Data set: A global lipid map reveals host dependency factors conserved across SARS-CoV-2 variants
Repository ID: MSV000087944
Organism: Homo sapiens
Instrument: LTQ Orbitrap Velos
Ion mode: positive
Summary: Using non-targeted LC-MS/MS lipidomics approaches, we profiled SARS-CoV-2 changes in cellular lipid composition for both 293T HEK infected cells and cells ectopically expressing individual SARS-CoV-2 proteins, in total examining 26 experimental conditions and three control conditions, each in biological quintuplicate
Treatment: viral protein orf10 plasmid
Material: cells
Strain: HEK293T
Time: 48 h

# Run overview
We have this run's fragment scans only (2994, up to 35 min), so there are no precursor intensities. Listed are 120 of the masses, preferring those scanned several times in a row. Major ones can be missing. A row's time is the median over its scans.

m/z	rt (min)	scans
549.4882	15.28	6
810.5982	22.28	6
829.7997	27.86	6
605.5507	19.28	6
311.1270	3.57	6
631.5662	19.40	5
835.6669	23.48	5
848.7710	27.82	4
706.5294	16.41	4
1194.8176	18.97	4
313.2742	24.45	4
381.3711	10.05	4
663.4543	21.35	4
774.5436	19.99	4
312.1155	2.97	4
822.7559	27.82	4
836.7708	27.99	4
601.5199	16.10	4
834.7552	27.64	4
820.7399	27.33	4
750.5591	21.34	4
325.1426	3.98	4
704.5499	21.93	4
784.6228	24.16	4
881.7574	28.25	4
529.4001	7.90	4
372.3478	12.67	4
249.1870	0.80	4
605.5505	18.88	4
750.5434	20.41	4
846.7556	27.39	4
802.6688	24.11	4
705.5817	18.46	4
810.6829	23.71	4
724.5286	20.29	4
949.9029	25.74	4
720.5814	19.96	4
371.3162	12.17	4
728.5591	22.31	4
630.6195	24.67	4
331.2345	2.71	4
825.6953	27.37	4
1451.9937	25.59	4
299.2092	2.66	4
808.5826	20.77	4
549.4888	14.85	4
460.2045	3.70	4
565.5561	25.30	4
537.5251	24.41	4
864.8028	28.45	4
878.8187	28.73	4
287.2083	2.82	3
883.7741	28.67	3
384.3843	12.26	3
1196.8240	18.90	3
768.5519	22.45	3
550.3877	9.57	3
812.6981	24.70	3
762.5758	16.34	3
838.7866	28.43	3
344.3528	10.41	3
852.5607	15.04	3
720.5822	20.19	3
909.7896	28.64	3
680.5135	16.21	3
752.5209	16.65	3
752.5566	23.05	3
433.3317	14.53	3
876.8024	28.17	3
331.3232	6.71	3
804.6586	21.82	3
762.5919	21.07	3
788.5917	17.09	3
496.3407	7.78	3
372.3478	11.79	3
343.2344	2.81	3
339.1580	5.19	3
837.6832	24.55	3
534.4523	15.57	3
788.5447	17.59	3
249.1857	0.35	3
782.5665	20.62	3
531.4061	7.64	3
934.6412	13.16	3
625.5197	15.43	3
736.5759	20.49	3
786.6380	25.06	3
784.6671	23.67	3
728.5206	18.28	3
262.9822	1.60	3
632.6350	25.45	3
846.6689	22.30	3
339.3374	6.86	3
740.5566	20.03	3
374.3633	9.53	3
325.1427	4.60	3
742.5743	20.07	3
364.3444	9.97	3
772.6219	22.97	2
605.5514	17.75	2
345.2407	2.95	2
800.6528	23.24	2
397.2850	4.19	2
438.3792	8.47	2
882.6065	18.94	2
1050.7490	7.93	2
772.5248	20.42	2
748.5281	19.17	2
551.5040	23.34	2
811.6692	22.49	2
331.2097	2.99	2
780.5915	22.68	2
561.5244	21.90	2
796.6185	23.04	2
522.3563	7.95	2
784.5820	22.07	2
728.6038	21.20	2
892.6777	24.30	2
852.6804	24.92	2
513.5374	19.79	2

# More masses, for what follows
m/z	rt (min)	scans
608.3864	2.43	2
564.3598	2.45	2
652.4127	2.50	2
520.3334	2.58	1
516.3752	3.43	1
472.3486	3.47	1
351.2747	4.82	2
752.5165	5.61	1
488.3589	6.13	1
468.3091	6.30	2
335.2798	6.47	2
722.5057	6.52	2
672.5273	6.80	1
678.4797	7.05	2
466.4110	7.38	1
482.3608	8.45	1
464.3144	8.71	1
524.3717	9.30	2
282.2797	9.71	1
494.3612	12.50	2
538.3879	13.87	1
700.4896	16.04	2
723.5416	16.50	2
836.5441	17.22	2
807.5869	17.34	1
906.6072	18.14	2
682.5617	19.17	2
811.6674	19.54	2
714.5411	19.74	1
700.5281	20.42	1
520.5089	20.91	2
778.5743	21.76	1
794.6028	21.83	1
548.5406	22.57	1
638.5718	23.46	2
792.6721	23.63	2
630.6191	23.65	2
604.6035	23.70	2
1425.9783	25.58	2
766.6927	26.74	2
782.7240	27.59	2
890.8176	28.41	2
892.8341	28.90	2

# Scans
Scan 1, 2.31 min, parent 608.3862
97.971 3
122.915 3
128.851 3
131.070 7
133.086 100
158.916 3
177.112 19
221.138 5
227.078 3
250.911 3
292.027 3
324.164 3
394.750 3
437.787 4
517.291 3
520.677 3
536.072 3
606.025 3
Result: [M+NH4]+ of C26H54O14, probably HO-PEG13-OH, OCCOCCOCCOCCOCCOCCOCCOCCOCCOCCOCCOCCOCCO. Likely class: Organooxygen compounds.
Ranked candidates for C26H54O14 [M+NH4]+:
- HO-PEG13-OH, OCCOCCOCCOCCOCCOCCOCCOCCOCCOCCOCCOCCOCCO (0.90)
- none of these (0.10)
Peak assignments:
- 221.138 = C10H21O5+
- 177.112 = C8H17O4+
- 133.086 = C6H13O3+
- 131.070 = C6H11O3+

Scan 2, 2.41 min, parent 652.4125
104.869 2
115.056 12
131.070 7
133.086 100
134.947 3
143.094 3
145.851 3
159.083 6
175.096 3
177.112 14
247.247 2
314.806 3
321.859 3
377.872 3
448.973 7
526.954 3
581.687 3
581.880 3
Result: [M+NH4]+ of C28H58O15, probably HO-PEG14-OH, OCCOCCOCCOCCOCCOCCOCCOCCOCCOCCOCCOCCOCCOCCO. A better scan would help confirm this.
Ranked candidates for C28H58O15 [M+NH4]+:
- HO-PEG14-OH, OCCOCCOCCOCCOCCOCCOCCOCCOCCOCCOCCOCCOCCOCCO (0.72)
- none of these (0.28)
Peak assignments:
- 177.112 = C8H17O4+
- 133.086 = C6H13O3+
- 131.070 = C6H11O3+

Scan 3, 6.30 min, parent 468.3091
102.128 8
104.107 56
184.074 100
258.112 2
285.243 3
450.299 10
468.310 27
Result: LPC 14:0, C22H46NO7P, [M+H]+; lysophosphatidylcholine by its class-specific fragments. Branching and the place of the chain on the backbone are not determined.
Peak assignments:
- 468.310 = C22H47NO7P+ precursor
- 450.299 = C22H45NO6P+ (loss of H2O)
- 184.074 = C5H15NO4P+
- 104.107 = C5H14NO+
- 102.128 = C6H16N+

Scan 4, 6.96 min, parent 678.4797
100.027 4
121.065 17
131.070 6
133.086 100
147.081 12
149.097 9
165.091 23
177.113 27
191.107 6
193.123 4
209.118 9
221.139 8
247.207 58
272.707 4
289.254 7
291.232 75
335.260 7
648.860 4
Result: [M+NH4]+ of C35H64O11; a weak lead is CCCCCCCCCc1ccc(OCCOCCOCCOCCOCCOCCOCCOCCOCCOCCO)cc1 or something close to it.
Ranked candidates for C35H64O11 [M+NH4]+:
- CCCCCCCCCc1ccc(OCCOCCOCCOCCOCCOCCOCCOCCOCCOCCO)cc1 (0.34)
- CC(C)CC(C)CC(C)c1ccc(OCCOCCOCCOCCOCCOCCOCCOCCOCCOCCO)cc1 (0.06)
- CCC(C)CCC(CC)c1ccc(OCCOCCOCCOCCOCCOCCOCCOCCOCCOCCO)cc1 (0.06)
- CCCCCCC(C)(C)c1ccc(OCCOCCOCCOCCOCCOCCOCCOCCOCCOCCO)cc1 (0.04)
- CC(C)CCCCCCc1ccc(OCCOCCOCCOCCOCCOCCOCCOCCOCCOCCO)cc1 (0.03)
- none of these (0.47)
Peak assignments:
- 291.232 = C19H31O2+
- 247.207 = C17H27O+
- 221.139 = C10H21O5+
- 209.118 = C12H17O3+
- 191.107 = C12H15O2+
- 177.113 = C8H17O4+
- 165.091 = C10H13O2+
- 149.097 = C10H13O+
- 147.081 = C10H11O+
- 133.086 = C6H13O3+
- 131.070 = C6H11O3+
- 121.065 = C8H9O+

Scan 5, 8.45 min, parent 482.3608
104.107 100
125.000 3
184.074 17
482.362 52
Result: Probably LPC O-16:0, C24H52NO6P, as [M+H]+.
Peak assignments:
- 482.362 = C24H53NO6P+ precursor
- 184.074 = C5H15NO4P+
- 104.107 = C5H14NO+

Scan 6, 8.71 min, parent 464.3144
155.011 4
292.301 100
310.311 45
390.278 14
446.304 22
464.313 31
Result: Lipid LPE O-18:2 (C23H46NO6P, [M+H]+); chains and positions are not fixed.
Peak assignments:
- 464.313 = C23H47NO6P+ precursor
- 446.304 = C23H45NO5P+ (loss of H2O)
- 390.278 = C20H41NO4P+ (loss of C3H6O2)
- 310.311 = C20H40NO+ (loss of C3H7O5P)
- 292.301 = C20H38N+ (loss of C3H9O6P)

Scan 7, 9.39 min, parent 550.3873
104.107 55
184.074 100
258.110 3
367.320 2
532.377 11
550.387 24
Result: LPC 20:1, C28H56NO7P, [M+H]+; lysophosphatidylcholine by its class-specific fragments.
Peak assignments:
- 550.387 = C28H57NO7P+ precursor
- 532.377 = C28H55NO6P+ (loss of H2O)
- 184.074 = C5H15NO4P+
- 104.107 = C5H14NO+

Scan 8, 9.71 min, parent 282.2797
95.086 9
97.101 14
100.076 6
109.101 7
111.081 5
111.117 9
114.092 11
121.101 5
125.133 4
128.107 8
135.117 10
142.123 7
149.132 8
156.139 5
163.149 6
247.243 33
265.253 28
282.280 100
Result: FA 18:1 amide, C18H35NO, [M+H]+ (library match). (fatty acid amide).
Peak assignments:
- 282.280 = C18H36NO+ precursor
- 265.253 = C18H33O+ (loss of NH3)
- 247.243 = C18H31+ (loss of H2O + NH3)
- 156.139 = C9H18NO+ (loss of C9H18)
- 149.132 = C11H17+
- 142.123 = C8H16NO+ (loss of C10H20)
- 135.117 = C10H15+
- 128.107 = C7H14NO+ (loss of C11H22)
- 125.133 = C9H17+ (loss of C9H19NO)
- 121.101 = C9H13+
- 114.092 = C6H12NO+ (loss of C12H24)
- 111.117 = C8H15+ (loss of C10H21NO)
- 111.081 = C7H11O+ (loss of C11H25N)
- 109.101 = C8H13+ (loss of C10H23NO)
- 100.076 = C5H10NO+ (loss of C13H26)
- 97.101 = C7H13+ (loss of C11H23NO)
- 95.086 = C7H11+ (loss of C11H25NO)

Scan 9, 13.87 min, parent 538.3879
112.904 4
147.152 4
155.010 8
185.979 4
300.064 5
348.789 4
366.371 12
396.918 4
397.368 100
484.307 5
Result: Lipid: LPE 22:0 (C27H56NO7P, [M+H]+). Branching and the place of the chain on the backbone are not determined.
Peak assignments:
- 397.368 = C25H49O3+ (loss of C2H8NO4P)

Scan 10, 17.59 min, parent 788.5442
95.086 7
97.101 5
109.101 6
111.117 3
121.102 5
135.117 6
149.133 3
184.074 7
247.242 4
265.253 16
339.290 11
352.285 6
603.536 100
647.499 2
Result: Lipid: PS 36:2 (C42H78NO10P, [M+H]+). Sum composition; the individual chains are not resolved.
Peak assignments:
- 603.536 = C39H71O4+ (loss of C3H8NO6P)
- 352.285 = C21H38NO3+
- 339.290 = C21H39O3+
- 265.253 = C18H33O+
- 135.117 = C10H15+
- 121.102 = C9H13+
- 109.101 = C8H13+
- 97.101 = C7H13+
- 95.086 = C7H11+

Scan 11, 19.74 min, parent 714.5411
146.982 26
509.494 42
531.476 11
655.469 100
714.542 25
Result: Probably PC O-30:0, C38H78NO7P, as [M+Na]+.
Peak assignments:
- 714.542 = C38H78NNaO7P+ precursor
- 655.469 = C35H69NaO7P+ (loss of C3H9N)
- 531.476 = C33H64NaO3+ (loss of C5H14NO4P)
- 509.494 = C33H65O3+
- 146.982 = C2H5NaO4P+

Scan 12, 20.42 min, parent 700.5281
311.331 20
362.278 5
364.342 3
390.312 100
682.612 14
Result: A weak lead: PE 34:1, C39H76NO8P, [M+H-H2O]+.
Peak assignments:
- 390.312 = C21H45NO3P+
- 311.331 = C21H43O+

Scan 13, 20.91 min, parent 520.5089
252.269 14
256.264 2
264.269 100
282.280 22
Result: ceramide; Cer 18:1;O2/16:0; C34H67NO3; [M+H-H2O]+. Double-bond positions are not determined.
Peak assignments:
- 282.280 = C18H36NO+
- 264.269 = C18H34N+
- 252.269 = C17H34N+

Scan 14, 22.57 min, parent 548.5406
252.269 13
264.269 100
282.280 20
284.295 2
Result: Fragments are those of a ceramide. Mass fits Cer 18:1;O2/18:0, C36H71NO3, as [M+H-H2O]+. Double-bond positions are not determined.
Peak assignments:
- 282.280 = C18H36NO+
- 264.269 = C18H34N+
- 252.269 = C17H34N+

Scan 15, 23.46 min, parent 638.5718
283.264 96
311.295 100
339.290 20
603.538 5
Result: DG 18:1_18:1, C39H72O5, [M+NH4]+; diacylglycerol by its class-specific fragments.
Peak assignments:
- 603.538 = C39H71O4+ (loss of H2O + NH3)
- 339.290 = C21H39O3+
- 311.295 = C20H39O2+
- 283.264 = C18H35O2+

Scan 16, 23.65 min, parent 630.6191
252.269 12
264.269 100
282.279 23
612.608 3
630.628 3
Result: ceramide; Cer 18:1;O2/24:1; C42H81NO3; [M+H-H2O]+.
Peak assignments:
- 282.279 = C18H36NO+
- 264.269 = C18H34N+
- 252.269 = C17H34N+

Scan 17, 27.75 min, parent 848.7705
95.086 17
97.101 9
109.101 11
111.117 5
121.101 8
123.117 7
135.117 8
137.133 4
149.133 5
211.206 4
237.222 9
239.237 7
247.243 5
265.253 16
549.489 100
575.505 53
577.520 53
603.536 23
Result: triacylglycerol; TG 50:2; C53H98O6; [M+NH4]+. Only the total of carbons and double bonds is known.
Peak assignments:
- 603.536 = C39H71O4+
- 577.520 = C37H69O4+
- 575.505 = C37H67O4+
- 549.489 = C35H65O4+
- 265.253 = C18H33O+
- 247.243 = C18H31+
- 239.237 = C16H31O+
- 237.222 = C16H29O+
- 149.133 = C11H17+
- 137.133 = C10H17+
- 135.117 = C10H15+
- 123.117 = C9H15+
- 121.101 = C9H13+
- 111.117 = C8H15+
- 109.101 = C8H13+
- 97.101 = C7H13+
- 95.086 = C7H11+

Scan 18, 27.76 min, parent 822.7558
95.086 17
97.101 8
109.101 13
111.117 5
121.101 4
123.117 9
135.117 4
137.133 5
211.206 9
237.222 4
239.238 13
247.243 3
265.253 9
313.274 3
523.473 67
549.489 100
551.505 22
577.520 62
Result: Lipid: TG 48:1 (C51H96O6, [M+NH4]+). Sum composition; the individual chains are not resolved.
Peak assignments:
- 577.520 = C37H69O4+
- 551.505 = C35H67O4+
- 549.489 = C35H65O4+
- 523.473 = C33H63O4+
- 265.253 = C18H33O+
- 239.238 = C16H31O+
- 237.222 = C16H29O+
- 211.206 = C14H27O+
- 137.133 = C10H17+
- 135.117 = C10H15+
- 123.117 = C9H15+
- 121.101 = C9H13+
- 111.117 = C8H15+
- 109.101 = C8H13+
- 97.101 = C7H13+
- 95.086 = C7H11+

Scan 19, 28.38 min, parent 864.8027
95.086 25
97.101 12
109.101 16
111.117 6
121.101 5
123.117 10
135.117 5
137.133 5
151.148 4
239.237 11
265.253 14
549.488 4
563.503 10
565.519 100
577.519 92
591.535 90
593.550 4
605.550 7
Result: Lipid: TG 51:1 (C54H102O6, [M+NH4]+). Sum composition; the individual chains are not resolved.
Peak assignments:
- 605.550 = C39H73O4+
- 593.550 = C38H73O4+
- 591.535 = C38H71O4+
- 577.519 = C37H69O4+
- 565.519 = C36H69O4+
- 563.503 = C36H67O4+
- 265.253 = C18H33O+
- 239.237 = C16H31O+
- 151.148 = C11H19+
- 137.133 = C10H17+
- 135.117 = C10H15+
- 123.117 = C9H15+
- 121.101 = C9H13+
- 111.117 = C8H15+
- 109.101 = C8H13+
- 97.101 = C7H13+
- 95.086 = C7H11+

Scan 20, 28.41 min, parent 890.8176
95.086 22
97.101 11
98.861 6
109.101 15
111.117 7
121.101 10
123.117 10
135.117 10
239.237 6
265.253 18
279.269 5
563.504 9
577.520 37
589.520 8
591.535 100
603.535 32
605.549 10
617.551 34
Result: Level 3: TG 53:2 | C56H104O6 | [M+NH4]+.
Peak assignments:
- 617.551 = C40H73O4+
- 605.549 = C39H73O4+
- 603.535 = C39H71O4+
- 591.535 = C38H71O4+
- 589.520 = C38H69O4+
- 577.520 = C37H69O4+
- 563.504 = C36H67O4+
- 279.269 = C19H35O+
- 265.253 = C18H33O+
- 239.237 = C16H31O+
- 135.117 = C10H15+
- 123.117 = C9H15+
- 121.101 = C9H13+
- 111.117 = C8H15+
- 109.101 = C8H13+
- 97.101 = C7H13+
- 95.086 = C7H11+

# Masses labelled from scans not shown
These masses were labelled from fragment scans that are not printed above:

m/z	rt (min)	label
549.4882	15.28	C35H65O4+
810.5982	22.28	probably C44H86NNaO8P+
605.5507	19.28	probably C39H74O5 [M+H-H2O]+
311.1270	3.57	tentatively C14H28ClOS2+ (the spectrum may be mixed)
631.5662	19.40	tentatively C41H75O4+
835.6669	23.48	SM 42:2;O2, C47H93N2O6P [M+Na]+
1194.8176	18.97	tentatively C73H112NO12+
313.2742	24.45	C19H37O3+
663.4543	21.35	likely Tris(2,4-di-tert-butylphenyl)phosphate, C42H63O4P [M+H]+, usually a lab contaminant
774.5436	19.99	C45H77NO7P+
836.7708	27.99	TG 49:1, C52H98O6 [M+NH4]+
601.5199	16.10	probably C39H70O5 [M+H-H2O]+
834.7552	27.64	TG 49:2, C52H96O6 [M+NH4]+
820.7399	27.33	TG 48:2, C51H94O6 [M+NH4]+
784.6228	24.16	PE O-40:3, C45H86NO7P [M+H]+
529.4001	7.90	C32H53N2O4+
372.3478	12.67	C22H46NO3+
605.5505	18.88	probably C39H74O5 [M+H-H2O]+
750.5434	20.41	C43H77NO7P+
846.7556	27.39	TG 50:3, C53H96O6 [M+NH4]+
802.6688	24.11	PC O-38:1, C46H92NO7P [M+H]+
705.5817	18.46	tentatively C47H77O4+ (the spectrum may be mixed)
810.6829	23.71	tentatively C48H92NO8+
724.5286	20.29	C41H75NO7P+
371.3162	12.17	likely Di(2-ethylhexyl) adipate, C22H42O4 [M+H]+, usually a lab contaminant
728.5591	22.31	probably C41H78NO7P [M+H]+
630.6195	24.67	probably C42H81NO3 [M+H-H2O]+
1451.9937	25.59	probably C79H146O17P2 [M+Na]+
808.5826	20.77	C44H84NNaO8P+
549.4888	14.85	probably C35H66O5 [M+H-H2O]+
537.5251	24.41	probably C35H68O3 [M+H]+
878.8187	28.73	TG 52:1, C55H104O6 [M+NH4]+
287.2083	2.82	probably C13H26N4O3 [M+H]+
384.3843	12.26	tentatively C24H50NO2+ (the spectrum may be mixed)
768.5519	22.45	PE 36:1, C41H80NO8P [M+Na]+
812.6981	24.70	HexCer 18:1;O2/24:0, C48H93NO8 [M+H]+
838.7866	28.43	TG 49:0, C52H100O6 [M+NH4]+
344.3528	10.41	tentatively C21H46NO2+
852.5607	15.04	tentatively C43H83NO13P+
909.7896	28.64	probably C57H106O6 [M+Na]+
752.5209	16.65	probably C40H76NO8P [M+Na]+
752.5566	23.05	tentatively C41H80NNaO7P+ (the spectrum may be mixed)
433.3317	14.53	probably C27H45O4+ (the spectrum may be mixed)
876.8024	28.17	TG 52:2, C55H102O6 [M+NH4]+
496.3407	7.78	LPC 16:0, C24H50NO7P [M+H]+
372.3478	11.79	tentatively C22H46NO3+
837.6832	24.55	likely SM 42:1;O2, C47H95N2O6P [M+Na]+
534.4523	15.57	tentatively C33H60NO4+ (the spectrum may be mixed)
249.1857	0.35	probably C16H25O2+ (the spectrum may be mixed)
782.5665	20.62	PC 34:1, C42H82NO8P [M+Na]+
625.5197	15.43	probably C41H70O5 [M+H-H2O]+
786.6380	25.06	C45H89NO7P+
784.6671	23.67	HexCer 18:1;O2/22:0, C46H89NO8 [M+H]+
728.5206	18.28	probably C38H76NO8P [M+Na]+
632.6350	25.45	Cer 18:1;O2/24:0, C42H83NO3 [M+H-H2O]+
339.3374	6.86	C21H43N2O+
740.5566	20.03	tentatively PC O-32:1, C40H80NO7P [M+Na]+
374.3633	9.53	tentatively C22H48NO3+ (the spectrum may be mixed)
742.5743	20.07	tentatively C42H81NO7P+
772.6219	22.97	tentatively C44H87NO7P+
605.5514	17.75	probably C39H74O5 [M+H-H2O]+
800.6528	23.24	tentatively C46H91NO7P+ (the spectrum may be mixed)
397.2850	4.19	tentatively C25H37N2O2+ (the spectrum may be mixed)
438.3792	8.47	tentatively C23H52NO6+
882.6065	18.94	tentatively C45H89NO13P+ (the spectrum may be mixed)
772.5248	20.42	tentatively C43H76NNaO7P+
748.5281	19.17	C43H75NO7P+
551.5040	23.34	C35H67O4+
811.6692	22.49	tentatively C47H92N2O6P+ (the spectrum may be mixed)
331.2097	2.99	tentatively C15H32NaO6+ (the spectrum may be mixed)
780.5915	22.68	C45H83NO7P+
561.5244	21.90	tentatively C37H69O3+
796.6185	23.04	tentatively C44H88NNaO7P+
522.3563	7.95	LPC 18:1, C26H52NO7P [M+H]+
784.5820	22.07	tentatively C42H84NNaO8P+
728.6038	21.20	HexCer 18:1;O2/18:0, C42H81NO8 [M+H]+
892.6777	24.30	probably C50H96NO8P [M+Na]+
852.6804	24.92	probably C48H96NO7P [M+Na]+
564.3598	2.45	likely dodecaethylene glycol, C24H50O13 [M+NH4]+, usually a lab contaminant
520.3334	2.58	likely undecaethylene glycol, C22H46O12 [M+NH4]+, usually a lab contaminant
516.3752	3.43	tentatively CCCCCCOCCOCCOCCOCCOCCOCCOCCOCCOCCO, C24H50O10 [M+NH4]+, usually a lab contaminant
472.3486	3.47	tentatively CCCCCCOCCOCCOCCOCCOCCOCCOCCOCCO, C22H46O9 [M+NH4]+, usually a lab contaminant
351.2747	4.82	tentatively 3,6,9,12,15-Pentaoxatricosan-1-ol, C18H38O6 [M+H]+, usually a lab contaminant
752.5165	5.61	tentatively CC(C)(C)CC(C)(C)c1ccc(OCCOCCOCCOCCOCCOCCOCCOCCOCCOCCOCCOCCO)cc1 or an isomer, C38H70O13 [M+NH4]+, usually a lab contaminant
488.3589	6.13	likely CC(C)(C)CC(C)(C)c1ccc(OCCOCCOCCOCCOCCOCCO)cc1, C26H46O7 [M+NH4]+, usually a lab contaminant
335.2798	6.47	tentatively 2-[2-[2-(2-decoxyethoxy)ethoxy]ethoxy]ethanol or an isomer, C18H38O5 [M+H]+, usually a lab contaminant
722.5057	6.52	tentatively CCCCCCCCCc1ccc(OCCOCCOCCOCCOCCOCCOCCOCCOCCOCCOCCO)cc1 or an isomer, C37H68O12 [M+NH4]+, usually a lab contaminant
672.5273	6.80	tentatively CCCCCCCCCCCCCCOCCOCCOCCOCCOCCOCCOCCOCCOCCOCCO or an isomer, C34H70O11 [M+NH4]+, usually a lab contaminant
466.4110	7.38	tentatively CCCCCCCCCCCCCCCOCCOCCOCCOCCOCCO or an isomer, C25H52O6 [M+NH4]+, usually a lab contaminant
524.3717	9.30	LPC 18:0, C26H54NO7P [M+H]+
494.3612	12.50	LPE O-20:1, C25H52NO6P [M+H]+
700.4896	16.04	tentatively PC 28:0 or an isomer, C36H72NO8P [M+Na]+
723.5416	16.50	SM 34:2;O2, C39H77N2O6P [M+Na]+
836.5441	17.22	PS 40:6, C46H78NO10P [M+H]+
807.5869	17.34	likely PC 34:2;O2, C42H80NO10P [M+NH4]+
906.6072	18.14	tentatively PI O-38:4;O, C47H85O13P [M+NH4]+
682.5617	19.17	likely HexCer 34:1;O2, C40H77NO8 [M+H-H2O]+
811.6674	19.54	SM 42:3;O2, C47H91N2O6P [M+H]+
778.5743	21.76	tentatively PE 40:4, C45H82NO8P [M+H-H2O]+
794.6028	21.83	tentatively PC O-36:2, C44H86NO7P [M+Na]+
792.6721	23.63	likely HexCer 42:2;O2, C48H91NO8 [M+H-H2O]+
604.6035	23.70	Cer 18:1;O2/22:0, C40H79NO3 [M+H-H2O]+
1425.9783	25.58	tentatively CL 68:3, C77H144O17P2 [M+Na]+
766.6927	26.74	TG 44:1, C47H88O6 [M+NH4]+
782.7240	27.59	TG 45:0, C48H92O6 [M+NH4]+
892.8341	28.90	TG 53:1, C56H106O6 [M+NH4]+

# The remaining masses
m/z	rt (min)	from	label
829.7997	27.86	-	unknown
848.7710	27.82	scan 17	TG 50:2, C53H98O6 [M+NH4]+
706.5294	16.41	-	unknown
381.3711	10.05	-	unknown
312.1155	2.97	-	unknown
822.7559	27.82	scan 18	TG 48:1, C51H96O6 [M+NH4]+
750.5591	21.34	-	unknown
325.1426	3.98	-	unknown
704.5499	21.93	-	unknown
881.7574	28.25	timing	probably [M+Na]+ of the molecule that gives 876.8024 (TG 52:2)
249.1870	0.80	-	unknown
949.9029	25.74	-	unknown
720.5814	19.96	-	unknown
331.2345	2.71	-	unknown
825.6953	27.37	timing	probably [M+Na]+ of the molecule that gives 820.7399 (TG 48:2)
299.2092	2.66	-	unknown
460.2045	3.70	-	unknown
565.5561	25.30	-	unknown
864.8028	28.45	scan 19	TG 51:1, C54H102O6 [M+NH4]+
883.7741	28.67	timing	probably [M+Na]+ of the molecule that gives 878.8187 (TG 52:1)
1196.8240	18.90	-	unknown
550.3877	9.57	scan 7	LPC 20:1, C28H56NO7P [M+H]+
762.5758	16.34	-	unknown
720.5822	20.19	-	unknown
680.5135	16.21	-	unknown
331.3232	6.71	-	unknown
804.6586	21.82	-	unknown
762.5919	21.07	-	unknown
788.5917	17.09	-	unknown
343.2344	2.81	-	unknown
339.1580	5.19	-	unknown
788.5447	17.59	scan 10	PS 36:2, C42H78NO10P [M+H]+
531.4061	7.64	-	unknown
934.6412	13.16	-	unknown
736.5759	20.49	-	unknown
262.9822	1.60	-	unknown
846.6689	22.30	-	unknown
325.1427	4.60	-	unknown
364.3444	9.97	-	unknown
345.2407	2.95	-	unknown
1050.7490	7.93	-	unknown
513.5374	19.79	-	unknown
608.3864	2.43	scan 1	likely HO-PEG13-OH, C26H54O14 [M+NH4]+, usually a lab contaminant
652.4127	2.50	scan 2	likely HO-PEG14-OH, C28H58O15 [M+NH4]+, usually a lab contaminant
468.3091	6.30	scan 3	LPC 14:0, C22H46NO7P [M+H]+
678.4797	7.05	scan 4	tentatively CCCCCCCCCc1ccc(OCCOCCOCCOCCOCCOCCOCCOCCOCCOCCO)cc1 or an isomer, C35H64O11 [M+NH4]+, usually a lab contaminant
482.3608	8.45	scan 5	likely LPC O-16:0, C24H52NO6P [M+H]+
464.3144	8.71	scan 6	LPE O-18:2, C23H46NO6P [M+H]+
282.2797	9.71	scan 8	putatively FA 18:1 amide, C18H35NO [M+H]+, usually a lab contaminant
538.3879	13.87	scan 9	LPE 22:0, C27H56NO7P [M+H]+
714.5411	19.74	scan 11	likely PC O-30:0, C38H78NO7P [M+Na]+
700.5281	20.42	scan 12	tentatively PE 34:1, C39H76NO8P [M+H-H2O]+
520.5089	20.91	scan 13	Cer 18:1;O2/16:0, C34H67NO3 [M+H-H2O]+
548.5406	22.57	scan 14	Cer 18:1;O2/18:0, C36H71NO3 [M+H-H2O]+
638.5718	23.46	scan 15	DG 18:1_18:1, C39H72O5 [M+NH4]+
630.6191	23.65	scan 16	Cer 18:1;O2/24:1, C42H81NO3 [M+H-H2O]+
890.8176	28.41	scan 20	TG 53:2, C56H104O6 [M+NH4]+

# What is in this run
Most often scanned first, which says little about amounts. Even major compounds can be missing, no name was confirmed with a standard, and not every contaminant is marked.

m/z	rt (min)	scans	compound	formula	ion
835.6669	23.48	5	SM 42:2;O2	C47H93N2O6P	[M+Na]+
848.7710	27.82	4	TG 50:2	C53H98O6	[M+NH4]+
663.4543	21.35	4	likely Tris(2,4-di-tert-butylphenyl)phosphate, usually a lab contaminant	C42H63O4P	[M+H]+
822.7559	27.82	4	TG 48:1	C51H96O6	[M+NH4]+
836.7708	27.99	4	TG 49:1	C52H98O6	[M+NH4]+
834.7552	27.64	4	TG 49:2	C52H96O6	[M+NH4]+
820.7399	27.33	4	TG 48:2	C51H94O6	[M+NH4]+
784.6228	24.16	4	PE O-40:3	C45H86NO7P	[M+H]+
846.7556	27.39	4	TG 50:3	C53H96O6	[M+NH4]+
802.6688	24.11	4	PC O-38:1	C46H92NO7P	[M+H]+
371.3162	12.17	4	likely Di(2-ethylhexyl) adipate, usually a lab contaminant	C22H42O4	[M+H]+
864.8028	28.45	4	TG 51:1	C54H102O6	[M+NH4]+
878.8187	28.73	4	TG 52:1	C55H104O6	[M+NH4]+
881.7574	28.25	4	TG 52:2	C55H102O6	probably [M+Na]+
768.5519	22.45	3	PE 36:1	C41H80NO8P	[M+Na]+
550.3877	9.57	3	LPC 20:1	C28H56NO7P	[M+H]+
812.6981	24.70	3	HexCer 18:1;O2/24:0	C48H93NO8	[M+H]+
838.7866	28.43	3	TG 49:0	C52H100O6	[M+NH4]+
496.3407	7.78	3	LPC 16:0	C24H50NO7P	[M+H]+
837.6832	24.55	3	likely SM 42:1;O2	C47H95N2O6P	[M+Na]+
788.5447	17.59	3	PS 36:2	C42H78NO10P	[M+H]+
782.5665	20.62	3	PC 34:1	C42H82NO8P	[M+Na]+
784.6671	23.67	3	HexCer 18:1;O2/22:0	C46H89NO8	[M+H]+
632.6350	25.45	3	Cer 18:1;O2/24:0	C42H83NO3	[M+H-H2O]+
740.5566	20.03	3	tentatively PC O-32:1	C40H80NO7P	[M+Na]+
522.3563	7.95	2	LPC 18:1	C26H52NO7P	[M+H]+
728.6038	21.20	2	HexCer 18:1;O2/18:0	C42H81NO8	[M+H]+
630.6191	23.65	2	Cer 18:1;O2/24:1	C42H81NO3	[M+H-H2O]+
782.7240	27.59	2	TG 45:0	C48H92O6	[M+NH4]+
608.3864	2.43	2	likely HO-PEG13-OH, usually a lab contaminant	C26H54O14	[M+NH4]+
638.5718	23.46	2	DG 18:1_18:1	C39H72O5	[M+NH4]+
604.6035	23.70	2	Cer 18:1;O2/22:0	C40H79NO3	[M+H-H2O]+
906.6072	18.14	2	tentatively PI O-38:4;O	C47H85O13P	[M+NH4]+
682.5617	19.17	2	likely HexCer 34:1;O2	C40H77NO8	[M+H-H2O]+
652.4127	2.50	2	likely HO-PEG14-OH, usually a lab contaminant	C28H58O15	[M+NH4]+
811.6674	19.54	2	SM 42:3;O2	C47H91N2O6P	[M+H]+
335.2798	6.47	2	tentatively 2-[2-[2-(2-decoxyethoxy)ethoxy]ethoxy]ethanol or an isomer, usually a lab contaminant	C18H38O5	[M+H]+
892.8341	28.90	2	TG 53:1	C56H106O6	[M+NH4]+
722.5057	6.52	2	tentatively CCCCCCCCCc1ccc(OCCOCCOCCOCCOCCOCCOCCOCCOCCOCCOCCO)cc1 or an isomer, usually a lab contaminant	C37H68O12	[M+NH4]+
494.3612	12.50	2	LPE O-20:1	C25H52NO6P	[M+H]+
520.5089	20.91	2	Cer 18:1;O2/16:0	C34H67NO3	[M+H-H2O]+
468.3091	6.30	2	LPC 14:0	C22H46NO7P	[M+H]+
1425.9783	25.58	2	tentatively CL 68:3	C77H144O17P2	[M+Na]+
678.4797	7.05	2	tentatively CCCCCCCCCc1ccc(OCCOCCOCCOCCOCCOCCOCCOCCOCCOCCO)cc1 or an isomer, usually a lab contaminant	C35H64O11	[M+NH4]+
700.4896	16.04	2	tentatively PC 28:0 or an isomer	C36H72NO8P	[M+Na]+
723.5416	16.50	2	SM 34:2;O2	C39H77N2O6P	[M+Na]+
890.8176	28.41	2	TG 53:2	C56H104O6	[M+NH4]+
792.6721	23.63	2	likely HexCer 42:2;O2	C48H91NO8	[M+H-H2O]+
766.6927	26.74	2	TG 44:1	C47H88O6	[M+NH4]+
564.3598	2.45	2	likely dodecaethylene glycol, usually a lab contaminant	C24H50O13	[M+NH4]+
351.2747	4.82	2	tentatively 3,6,9,12,15-Pentaoxatricosan-1-ol, usually a lab contaminant	C18H38O6	[M+H]+
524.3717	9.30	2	LPC 18:0	C26H54NO7P	[M+H]+
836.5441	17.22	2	PS 40:6	C46H78NO10P	[M+H]+
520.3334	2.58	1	likely undecaethylene glycol, usually a lab contaminant	C22H46O12	[M+NH4]+
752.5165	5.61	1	tentatively CC(C)(C)CC(C)(C)c1ccc(OCCOCCOCCOCCOCCOCCOCCOCCOCCOCCOCCOCCO)cc1 or an isomer, usually a lab contaminant	C38H70O13	[M+NH4]+
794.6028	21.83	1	tentatively PC O-36:2	C44H86NO7P	[M+Na]+
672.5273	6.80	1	tentatively CCCCCCCCCCCCCCOCCOCCOCCOCCOCCOCCOCCOCCOCCOCCO or an isomer, usually a lab contaminant	C34H70O11	[M+NH4]+
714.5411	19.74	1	likely PC O-30:0	C38H78NO7P	[M+Na]+
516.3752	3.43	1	tentatively CCCCCCOCCOCCOCCOCCOCCOCCOCCOCCOCCO, usually a lab contaminant	C24H50O10	[M+NH4]+
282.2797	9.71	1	putatively FA 18:1 amide, usually a lab contaminant	C18H35NO	[M+H]+
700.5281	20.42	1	tentatively PE 34:1	C39H76NO8P	[M+H-H2O]+
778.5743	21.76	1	tentatively PE 40:4	C45H82NO8P	[M+H-H2O]+
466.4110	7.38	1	tentatively CCCCCCCCCCCCCCCOCCOCCOCCOCCOCCO or an isomer, usually a lab contaminant	C25H52O6	[M+NH4]+
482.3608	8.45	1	likely LPC O-16:0	C24H52NO6P	[M+H]+
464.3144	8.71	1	LPE O-18:2	C23H46NO6P	[M+H]+
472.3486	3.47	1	tentatively CCCCCCOCCOCCOCCOCCOCCOCCOCCOCCO, usually a lab contaminant	C22H46O9	[M+NH4]+
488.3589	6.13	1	likely CC(C)(C)CC(C)(C)c1ccc(OCCOCCOCCOCCOCCOCCO)cc1, usually a lab contaminant	C26H46O7	[M+NH4]+
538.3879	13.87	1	LPE 22:0	C27H56NO7P	[M+H]+
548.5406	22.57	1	Cer 18:1;O2/18:0	C36H71NO3	[M+H-H2O]+
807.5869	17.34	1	likely PC 34:2;O2	C42H80NO10P	[M+NH4]+